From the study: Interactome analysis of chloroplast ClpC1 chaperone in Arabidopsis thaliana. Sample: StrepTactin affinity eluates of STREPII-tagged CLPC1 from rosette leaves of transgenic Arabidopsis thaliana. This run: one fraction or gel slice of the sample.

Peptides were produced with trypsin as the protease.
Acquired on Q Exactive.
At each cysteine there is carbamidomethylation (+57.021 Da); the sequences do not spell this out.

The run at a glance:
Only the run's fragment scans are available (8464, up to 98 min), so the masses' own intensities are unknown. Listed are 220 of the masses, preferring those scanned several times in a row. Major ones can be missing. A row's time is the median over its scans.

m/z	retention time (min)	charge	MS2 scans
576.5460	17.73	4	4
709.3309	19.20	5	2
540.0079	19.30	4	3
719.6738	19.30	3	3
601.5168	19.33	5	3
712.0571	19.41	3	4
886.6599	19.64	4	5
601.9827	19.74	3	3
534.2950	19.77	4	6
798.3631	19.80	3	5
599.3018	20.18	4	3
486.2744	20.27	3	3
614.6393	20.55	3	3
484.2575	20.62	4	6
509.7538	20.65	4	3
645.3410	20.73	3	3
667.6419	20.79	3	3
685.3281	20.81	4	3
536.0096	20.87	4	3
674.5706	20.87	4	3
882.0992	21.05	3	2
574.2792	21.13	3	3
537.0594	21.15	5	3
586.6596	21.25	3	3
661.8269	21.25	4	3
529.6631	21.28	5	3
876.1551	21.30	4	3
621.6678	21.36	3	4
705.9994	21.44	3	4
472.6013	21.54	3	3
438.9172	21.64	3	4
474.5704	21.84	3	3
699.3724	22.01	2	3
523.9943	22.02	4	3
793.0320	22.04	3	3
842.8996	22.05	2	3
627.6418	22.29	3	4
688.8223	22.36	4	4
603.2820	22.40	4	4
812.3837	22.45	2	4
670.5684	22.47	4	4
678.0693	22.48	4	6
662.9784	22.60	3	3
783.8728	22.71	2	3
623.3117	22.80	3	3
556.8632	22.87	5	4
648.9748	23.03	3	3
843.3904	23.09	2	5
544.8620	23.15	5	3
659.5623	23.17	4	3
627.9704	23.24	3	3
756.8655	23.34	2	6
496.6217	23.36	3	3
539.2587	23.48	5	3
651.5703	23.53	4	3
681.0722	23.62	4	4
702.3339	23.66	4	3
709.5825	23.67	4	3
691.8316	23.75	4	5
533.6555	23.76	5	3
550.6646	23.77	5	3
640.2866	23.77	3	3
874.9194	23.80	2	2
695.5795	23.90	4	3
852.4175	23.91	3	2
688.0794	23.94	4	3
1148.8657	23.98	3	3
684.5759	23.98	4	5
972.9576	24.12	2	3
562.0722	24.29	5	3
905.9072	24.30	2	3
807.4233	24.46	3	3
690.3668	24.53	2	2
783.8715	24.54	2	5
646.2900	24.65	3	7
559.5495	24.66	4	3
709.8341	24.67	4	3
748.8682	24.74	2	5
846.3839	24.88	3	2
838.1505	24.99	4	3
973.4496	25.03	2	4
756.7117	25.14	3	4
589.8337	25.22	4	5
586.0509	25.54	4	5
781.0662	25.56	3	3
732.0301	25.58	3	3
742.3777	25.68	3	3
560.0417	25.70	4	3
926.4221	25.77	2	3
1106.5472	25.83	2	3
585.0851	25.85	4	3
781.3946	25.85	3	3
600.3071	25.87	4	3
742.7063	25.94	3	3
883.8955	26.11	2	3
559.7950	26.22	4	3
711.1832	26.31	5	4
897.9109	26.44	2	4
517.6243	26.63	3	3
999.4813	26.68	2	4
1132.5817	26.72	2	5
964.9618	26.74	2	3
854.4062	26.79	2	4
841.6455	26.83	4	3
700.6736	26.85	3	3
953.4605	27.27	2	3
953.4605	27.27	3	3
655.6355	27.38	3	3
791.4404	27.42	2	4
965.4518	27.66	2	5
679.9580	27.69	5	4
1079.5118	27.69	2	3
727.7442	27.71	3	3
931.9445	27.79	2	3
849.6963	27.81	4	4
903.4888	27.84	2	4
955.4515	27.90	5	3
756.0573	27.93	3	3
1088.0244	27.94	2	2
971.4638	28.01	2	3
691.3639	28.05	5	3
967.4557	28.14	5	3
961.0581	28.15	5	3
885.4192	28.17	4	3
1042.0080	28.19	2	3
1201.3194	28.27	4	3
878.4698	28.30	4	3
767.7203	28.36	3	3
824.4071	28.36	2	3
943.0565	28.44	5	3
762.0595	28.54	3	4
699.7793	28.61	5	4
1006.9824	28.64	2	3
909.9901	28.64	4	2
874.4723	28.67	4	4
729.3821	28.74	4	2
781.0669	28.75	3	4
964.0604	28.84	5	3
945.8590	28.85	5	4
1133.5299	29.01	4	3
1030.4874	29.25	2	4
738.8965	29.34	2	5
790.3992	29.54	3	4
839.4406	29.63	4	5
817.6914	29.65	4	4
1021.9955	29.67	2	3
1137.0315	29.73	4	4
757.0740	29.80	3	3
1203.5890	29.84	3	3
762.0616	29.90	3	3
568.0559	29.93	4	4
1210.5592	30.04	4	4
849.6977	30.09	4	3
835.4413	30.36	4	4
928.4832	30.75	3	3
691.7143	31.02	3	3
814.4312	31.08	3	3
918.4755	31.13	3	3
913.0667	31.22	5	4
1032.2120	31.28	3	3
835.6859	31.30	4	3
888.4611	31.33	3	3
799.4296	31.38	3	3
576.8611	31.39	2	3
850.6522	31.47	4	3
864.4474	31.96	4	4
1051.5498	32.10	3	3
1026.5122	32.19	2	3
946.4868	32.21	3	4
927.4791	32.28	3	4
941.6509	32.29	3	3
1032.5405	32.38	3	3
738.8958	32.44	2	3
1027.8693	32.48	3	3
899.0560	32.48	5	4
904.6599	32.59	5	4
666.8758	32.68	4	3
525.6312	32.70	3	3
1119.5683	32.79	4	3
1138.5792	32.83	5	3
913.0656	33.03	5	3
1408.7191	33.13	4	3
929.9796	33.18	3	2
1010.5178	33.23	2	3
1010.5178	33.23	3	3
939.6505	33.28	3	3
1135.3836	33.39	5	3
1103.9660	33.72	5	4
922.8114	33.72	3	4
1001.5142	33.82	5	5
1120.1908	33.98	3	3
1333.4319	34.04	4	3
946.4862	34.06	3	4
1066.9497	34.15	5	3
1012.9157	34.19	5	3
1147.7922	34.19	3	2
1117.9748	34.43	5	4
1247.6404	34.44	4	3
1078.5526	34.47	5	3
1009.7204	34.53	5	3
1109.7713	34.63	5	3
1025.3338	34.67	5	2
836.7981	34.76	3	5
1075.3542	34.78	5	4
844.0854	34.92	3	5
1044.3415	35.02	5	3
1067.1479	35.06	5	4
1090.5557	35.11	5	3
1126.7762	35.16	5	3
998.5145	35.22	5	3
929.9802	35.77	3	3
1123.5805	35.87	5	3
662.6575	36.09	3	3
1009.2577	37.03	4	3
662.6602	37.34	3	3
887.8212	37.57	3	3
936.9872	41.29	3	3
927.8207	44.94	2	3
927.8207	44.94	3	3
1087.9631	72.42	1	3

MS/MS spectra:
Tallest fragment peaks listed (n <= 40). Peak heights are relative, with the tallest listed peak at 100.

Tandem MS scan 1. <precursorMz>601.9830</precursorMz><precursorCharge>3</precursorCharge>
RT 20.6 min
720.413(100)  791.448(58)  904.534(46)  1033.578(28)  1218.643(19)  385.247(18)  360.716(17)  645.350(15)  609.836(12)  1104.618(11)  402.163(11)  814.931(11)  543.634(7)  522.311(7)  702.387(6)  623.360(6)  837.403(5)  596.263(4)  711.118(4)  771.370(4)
Fragment ions: 360.716 y6++, 402.163 b4, 522.311 y4, 609.836 y11++, 623.360 y5, 645.350 y12++, 720.413 y6, 771.370 b8, 791.448 y7, 814.931 y15-NH3++, 904.534 y8, 1033.578 y9, 1104.618 y10, 1218.643 y11
Putative peptide: SAQDIANAELAPTHPIR (0.99)
Protein: 14-3-3-like protein GF14 omega (GRF2, Q01525)

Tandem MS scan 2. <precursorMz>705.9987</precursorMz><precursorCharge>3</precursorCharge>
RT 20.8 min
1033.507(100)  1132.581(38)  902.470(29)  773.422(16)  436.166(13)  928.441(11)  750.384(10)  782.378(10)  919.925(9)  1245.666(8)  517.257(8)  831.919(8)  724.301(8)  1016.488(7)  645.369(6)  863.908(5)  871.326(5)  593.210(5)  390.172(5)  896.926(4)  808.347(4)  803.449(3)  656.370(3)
Fragment ions: 390.172 b3, 517.257 y8++, 645.369 y5, 724.301 b6, 750.384 y13-CH4SO++, 773.422 y6, 782.378 y13++, 831.919 y14-CH4SO++, 863.908 y14++, 871.326 b7, 902.470 y7, 919.925 y15-NH3++, 928.441 y15++, 1016.488 y8-NH3, 1033.507 y8, 1132.581 y9, 1245.666 y10
Putative peptide: LM(ox)EYGNM(ox)LVMEQENVKR (0.99)
Protein: Ribulose bisphosphate carboxylase/oxygenase activase, chloroplastic (RCA, P10896)

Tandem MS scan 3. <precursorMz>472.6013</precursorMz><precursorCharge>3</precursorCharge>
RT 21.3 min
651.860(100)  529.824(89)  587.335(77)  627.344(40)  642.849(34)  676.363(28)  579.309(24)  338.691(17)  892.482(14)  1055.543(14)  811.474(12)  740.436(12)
Fragment ions: 338.691 y6++, 529.824 y9++, 579.309 y5, 587.335 y10++, 627.344 b5, 642.849 y11-H2O++, 651.860 y11++, 676.363 y6, 740.436 b6
Putative peptide: LEDLRIPPAYTK (0.99)
Protein: Ribulose bisphosphate carboxylase large chain (rbcL, O03042)

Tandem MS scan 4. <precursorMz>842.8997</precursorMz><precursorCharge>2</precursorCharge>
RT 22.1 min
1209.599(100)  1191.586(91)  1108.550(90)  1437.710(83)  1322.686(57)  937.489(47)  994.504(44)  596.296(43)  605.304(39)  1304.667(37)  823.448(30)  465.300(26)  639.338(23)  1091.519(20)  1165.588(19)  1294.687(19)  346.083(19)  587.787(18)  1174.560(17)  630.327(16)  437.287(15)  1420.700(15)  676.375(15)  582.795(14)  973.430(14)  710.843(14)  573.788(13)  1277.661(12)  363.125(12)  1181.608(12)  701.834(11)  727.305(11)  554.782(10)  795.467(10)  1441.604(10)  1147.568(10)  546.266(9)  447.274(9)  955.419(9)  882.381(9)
Fragment ions: 447.274 b4-H2O, 546.266 b10-NH3++, 554.782 b10++, 596.296 b11-H2O++, 605.304 b11++, 676.375 b6, 710.843 b13-NH3++, 823.448 b7, 937.489 b8, 994.504 b9, 1091.519 b10-NH3, 1108.550 b10, 1181.608 a11, 1191.586 b11-H2O, 1209.599 b11, 1294.687 a12, 1304.667 b12-H2O, 1322.686 b12, 1437.710 b13, 1441.604 y13-NH3
Putative peptide: IITHPNFNGNTLDND (0.99)
Protein: Trypsin (P00761, Sus scrofa), a common contaminant

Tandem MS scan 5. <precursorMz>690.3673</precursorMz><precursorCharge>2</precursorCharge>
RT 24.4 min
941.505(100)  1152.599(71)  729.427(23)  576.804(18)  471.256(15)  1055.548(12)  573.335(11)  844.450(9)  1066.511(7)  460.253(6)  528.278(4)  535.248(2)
Fragment ions: 460.253 y4, 471.256 y9++, 528.278 y10++, 573.335 y5, 576.804 y11++, 729.427 y7, 844.450 y8, 941.505 y9, 1055.548 y10, 1152.599 y11
Putative peptide: NLPNPDGVLIN(deam)GR (0.90)
Protein: At4g22010 (SKS4, O65449)

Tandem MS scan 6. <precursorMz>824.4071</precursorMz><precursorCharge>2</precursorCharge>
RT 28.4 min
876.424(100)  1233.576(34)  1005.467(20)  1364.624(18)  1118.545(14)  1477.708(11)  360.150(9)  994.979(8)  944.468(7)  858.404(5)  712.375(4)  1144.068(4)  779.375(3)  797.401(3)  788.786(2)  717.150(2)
Fragment ions: 779.375 y7, 858.404 y8-H2O, 876.424 y8, 1005.467 y9, 1118.545 y10, 1233.576 y11, 1364.624 y12, 1477.708 y13
Putative peptide: AVLMDLEPGTMDSLR (0.50); alternatively AVLMDLEPGTMDSIR (0.50)
Leucine and isoleucine cannot be told apart here.
Protein: Tubulin beta-4 chain (TUBB4, P24636) (or a close relative)

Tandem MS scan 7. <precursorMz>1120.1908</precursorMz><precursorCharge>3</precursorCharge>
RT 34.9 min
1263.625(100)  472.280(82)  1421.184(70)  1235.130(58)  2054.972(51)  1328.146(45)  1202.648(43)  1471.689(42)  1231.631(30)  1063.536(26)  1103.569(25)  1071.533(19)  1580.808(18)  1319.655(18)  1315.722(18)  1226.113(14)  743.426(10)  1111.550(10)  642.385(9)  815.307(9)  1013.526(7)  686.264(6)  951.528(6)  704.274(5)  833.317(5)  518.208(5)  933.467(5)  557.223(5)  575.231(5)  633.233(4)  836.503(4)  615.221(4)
Fragment ions: 472.280 y4, 518.208 b5, 557.223 b6-H2O, 575.231 b6, 642.385 y6, 686.264 b7-H2O, 704.274 b7, 743.426 y7, 815.307 b8-H2O, 833.317 b8, 1063.536 y19++, 1103.569 y10, 1202.648 y11, 1226.113 y22-H2O++, 1231.631 y23-CH4SO++, 1235.130 y22++, 1263.625 y23++, 1315.722 y12, 1319.655 y24-NH3++, 1328.146 y24++, 1421.184 y26++, 1471.689 y27++
Putative peptide: AESETGEEGPM(ox)VTESDIQHIVSSWTGIPVEK (0.90)
Protein: Chaperone protein ClpC1, chloroplastic (CLPC1, Q9FI56)

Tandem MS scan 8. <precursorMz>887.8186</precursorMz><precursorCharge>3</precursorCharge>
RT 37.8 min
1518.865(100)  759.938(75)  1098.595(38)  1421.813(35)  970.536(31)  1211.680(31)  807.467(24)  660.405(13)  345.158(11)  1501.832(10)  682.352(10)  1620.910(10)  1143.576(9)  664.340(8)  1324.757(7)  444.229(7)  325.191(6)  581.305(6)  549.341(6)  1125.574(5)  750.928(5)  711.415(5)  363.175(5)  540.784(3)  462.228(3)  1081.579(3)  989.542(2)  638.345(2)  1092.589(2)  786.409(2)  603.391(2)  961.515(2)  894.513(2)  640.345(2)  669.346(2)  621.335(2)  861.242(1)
Fragment ions: 345.158 b3-H2O, 444.229 b4-H2O, 462.228 b4, 549.341 int. PPLLQ, 581.305 int. PVQAGQ, 603.391 y5, 640.345 b6-H2O, 660.405 y6, 711.415 y12++, 750.928 y13-H2O++, 759.938 y13++, 786.409 b7, 807.467 y7, 970.536 y8, 1081.579 y9-NH3, 1098.595 y9, 1125.574 b11-H2O, 1143.576 b11, 1211.680 y10, 1324.757 y11, 1421.813 y12, 1501.832 y13-NH3, 1518.865 y13
Putative peptide: FQSVPVQAGQTPPLLQYFGTLLTR (0.90)
Protein: Clathrin heavy chain 1 (CHC1, Q0WNJ6) (or a close relative)

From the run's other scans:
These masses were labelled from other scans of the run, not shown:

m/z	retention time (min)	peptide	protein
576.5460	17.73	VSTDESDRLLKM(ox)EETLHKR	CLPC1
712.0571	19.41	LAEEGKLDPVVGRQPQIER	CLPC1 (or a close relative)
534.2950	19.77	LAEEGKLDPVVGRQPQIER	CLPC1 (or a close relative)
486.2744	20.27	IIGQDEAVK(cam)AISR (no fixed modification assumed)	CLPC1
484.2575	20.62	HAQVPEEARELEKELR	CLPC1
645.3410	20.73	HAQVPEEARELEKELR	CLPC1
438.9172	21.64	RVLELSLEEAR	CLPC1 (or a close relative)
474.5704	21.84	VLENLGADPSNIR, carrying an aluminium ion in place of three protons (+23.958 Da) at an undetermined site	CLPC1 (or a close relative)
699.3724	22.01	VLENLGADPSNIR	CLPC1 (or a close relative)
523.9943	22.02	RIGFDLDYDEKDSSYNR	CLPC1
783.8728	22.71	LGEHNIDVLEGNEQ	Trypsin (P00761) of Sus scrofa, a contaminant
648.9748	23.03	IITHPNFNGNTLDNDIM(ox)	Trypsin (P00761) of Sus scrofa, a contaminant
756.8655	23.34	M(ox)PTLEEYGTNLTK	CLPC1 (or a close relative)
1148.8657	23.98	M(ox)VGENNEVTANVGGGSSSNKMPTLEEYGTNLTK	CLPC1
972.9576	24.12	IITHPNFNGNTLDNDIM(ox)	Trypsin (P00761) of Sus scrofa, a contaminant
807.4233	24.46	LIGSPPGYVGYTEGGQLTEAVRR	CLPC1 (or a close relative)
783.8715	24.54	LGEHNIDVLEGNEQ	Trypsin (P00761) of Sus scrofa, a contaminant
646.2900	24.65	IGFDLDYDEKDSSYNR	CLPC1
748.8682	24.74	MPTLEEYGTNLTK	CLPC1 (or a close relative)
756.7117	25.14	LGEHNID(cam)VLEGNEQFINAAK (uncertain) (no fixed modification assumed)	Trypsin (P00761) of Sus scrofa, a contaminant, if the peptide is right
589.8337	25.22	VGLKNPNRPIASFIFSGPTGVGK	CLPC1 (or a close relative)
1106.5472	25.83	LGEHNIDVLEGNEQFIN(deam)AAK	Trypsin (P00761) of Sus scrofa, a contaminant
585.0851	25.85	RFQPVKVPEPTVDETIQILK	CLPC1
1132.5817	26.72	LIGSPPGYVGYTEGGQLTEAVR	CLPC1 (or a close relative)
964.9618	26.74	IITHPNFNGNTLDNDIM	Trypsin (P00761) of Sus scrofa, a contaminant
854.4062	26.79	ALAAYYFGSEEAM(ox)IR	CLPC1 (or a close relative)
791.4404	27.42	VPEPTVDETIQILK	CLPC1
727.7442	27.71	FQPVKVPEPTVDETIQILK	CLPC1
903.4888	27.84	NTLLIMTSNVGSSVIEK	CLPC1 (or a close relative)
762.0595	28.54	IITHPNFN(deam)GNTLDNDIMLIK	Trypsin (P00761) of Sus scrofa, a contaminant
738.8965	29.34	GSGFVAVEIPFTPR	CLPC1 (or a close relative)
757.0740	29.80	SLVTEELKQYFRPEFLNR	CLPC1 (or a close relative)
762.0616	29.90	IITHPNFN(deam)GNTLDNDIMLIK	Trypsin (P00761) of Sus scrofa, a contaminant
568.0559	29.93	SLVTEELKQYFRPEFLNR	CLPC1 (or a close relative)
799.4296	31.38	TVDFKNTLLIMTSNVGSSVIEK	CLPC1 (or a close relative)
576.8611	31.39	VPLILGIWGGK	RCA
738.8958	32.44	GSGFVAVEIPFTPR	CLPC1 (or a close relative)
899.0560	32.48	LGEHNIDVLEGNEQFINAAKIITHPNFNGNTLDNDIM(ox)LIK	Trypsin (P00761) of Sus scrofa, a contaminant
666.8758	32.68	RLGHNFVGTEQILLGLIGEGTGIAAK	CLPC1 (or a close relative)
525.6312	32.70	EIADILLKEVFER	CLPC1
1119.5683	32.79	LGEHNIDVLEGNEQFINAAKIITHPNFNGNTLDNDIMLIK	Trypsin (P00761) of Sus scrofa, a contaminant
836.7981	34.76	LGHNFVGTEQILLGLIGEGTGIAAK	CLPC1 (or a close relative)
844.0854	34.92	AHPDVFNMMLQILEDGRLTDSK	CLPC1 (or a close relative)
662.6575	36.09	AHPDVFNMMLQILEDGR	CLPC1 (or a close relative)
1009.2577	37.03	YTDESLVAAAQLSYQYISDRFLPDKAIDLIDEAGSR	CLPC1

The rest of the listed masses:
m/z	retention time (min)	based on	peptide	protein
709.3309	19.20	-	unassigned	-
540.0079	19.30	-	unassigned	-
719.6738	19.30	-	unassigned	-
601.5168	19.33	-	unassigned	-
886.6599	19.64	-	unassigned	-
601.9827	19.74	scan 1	SAQDIANAELAPTHPIR	GRF2
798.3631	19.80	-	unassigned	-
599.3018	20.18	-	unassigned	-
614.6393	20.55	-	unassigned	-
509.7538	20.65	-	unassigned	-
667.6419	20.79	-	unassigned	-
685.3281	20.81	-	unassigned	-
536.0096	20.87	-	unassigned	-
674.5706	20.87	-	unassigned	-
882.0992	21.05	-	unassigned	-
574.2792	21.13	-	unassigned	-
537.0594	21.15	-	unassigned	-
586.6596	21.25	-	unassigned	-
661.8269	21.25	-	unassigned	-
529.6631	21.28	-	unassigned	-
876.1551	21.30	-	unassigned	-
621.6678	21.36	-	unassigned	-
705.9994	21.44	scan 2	LM(ox)EYGNM(ox)LVMEQENVKR	RCA
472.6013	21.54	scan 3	LEDLRIPPAYTK	rbcL
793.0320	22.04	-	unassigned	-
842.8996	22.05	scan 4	IITHPNFNGNTLDND	Trypsin (P00761) of Sus scrofa, a contaminant
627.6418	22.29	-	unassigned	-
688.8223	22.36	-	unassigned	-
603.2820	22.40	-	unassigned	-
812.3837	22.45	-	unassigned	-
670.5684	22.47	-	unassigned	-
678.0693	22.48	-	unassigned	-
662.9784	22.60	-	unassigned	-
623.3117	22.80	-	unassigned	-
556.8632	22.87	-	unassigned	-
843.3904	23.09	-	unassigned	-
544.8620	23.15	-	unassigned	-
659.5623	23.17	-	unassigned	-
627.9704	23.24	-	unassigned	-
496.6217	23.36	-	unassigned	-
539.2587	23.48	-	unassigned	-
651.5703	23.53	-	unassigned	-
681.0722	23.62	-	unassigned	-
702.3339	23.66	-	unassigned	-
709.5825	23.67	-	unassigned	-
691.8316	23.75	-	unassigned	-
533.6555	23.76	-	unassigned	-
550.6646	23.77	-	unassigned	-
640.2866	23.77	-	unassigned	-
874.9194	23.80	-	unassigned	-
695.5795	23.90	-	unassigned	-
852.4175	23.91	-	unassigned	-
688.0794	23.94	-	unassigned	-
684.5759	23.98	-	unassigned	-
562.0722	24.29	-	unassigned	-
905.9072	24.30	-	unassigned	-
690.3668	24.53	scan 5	NLPNPDGVLIN(deam)GR	SKS4
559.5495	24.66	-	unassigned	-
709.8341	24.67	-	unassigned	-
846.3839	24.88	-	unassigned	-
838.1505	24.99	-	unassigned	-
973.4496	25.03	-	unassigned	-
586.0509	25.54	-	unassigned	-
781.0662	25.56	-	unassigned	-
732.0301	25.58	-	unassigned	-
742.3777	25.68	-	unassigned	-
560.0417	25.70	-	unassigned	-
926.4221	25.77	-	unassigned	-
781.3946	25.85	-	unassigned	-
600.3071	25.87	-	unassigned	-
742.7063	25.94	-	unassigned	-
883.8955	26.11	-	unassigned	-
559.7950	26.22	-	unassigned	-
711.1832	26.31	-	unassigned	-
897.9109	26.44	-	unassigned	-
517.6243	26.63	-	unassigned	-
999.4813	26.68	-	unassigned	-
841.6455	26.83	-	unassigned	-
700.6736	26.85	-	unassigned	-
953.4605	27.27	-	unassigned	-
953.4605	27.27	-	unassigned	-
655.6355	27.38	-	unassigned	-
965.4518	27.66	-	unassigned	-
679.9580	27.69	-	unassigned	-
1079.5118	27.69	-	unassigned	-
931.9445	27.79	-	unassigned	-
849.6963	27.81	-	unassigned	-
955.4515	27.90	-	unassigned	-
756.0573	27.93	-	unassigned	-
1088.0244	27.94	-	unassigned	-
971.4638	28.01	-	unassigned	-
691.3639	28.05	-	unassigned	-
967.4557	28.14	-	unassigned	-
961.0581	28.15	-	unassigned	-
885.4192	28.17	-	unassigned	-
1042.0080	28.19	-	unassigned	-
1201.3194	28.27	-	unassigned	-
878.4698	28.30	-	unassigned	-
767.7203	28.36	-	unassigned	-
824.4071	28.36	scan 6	AVLMDLEPGTMDSLR (I or L uncertain)	TUBB4 (or a close relative)
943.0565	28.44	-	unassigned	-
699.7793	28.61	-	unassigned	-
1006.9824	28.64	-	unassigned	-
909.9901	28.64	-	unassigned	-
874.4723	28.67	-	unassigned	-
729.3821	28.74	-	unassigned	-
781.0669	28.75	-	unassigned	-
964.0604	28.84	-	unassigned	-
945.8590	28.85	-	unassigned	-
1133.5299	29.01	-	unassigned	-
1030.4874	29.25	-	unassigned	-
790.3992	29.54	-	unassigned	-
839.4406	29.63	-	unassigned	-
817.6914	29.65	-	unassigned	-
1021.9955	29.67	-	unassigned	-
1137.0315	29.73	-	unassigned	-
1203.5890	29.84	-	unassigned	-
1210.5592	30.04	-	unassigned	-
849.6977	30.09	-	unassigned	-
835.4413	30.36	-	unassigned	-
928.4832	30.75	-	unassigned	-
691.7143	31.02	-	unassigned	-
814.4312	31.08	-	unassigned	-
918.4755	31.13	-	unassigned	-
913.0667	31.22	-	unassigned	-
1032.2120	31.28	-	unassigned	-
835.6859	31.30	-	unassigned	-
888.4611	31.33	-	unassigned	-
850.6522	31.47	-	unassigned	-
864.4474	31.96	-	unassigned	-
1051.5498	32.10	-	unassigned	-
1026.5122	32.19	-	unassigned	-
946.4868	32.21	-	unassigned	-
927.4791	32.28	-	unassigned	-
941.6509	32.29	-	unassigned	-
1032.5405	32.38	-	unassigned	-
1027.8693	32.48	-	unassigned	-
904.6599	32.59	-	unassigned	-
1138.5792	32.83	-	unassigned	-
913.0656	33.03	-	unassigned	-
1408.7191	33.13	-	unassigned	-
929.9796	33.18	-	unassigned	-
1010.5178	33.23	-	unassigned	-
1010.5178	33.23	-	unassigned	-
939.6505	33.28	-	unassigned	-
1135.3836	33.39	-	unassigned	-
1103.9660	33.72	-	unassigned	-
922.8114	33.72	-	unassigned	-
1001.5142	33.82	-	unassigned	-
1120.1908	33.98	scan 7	AESETGEEGPM(ox)VTESDIQHIVSSWTGIPVEK	CLPC1
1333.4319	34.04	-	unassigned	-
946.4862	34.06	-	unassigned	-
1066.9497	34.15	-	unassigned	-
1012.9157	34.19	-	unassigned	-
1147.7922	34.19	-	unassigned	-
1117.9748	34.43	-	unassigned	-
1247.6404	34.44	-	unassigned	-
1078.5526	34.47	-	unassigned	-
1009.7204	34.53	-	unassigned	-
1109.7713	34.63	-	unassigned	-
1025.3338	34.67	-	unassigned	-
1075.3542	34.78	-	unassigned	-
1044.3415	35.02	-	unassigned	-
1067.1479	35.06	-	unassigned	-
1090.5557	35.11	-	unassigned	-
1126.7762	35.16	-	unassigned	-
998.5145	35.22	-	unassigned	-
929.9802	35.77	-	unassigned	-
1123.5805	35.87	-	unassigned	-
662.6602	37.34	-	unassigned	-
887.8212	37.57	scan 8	FQSVPVQAGQTPPLLQYFGTLLTR	CHC1 (or a close relative)
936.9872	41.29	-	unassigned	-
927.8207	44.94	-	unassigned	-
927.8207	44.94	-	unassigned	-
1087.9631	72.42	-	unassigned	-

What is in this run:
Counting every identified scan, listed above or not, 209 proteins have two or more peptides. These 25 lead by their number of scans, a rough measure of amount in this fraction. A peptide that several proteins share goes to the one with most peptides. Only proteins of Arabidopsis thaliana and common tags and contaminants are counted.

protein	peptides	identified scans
Chaperone protein ClpC1, chloroplastic (CLPC1, Q9FI56)	85	366
Trypsin (P00761, Sus scrofa), a common contaminant	28	118
Ribulose bisphosphate carboxylase/oxygenase activase, chloroplastic (RCA, P10896)	19	50
Acetyl-CoA carboxylase 2 (ACC2, F4I1L3)	32	34
Magnesium-chelatase subunit ChlH, chloroplastic (CHLH, Q9FNB0)	25	34
Clathrin heavy chain 1 (CHC1, Q0WNJ6)	21	29
Coatomer subunit alpha-2 (At2g21390, Q9SJT9)	19	24
Heat shock protein 90-5, chloroplastic (HSP90-5, Q9SIF2)	18	21
Leucine--tRNA ligase, cytoplasmic (At1g09620, F4I116)	16	21
Alanine-tRNA ligase, putative (DUF760) (At1g48450, Q9LP80)	16	20
Ribulose bisphosphate carboxylase large chain (rbcL, O03042)	13	20
Tubulin beta-4 chain (TUBB4, P24636) (or a close relative)	8	19
Protein translocase subunit SECA1, chloroplastic (SECA1, Q9SYI0)	14	17
Heat shock protein 90-2 (HSP90-2, P55737) (or a close relative)	13	17
Transketolase-1, chloroplastic (TKL-1, Q8RWV0)	13	17
Tubulin alpha-2 chain (TUBA2, B9DGT7)	12	17
Heat shock 70 kDa protein 6, chloroplastic (HSP70-6, Q9STW6)	12	17
Acetyl-coenzyme A carboxylase carboxyl transferase subunit alpha, chloroplastic (CAC3, Q9LD43)	14	15
ATP synthase subunit alpha, chloroplastic (atpA, P56757)	13	15
Chaperone protein ClpD, chloroplastic (CLPD, P42762)	11	15
Elongation factor Tu, chloroplastic (TUFA, P17745)	10	15
Protein ILITYHIA (ILA, F4I893)	13	14
Chaperone protein ClpC2, chloroplastic (CLPC2, Q9SXJ7)	12	14
Ubiquitin C-terminal hydrolase 12 (UBP12, Q9FPT1)	12	14
Elongation factor 2 (LOS1, Q9ASR1)	11	14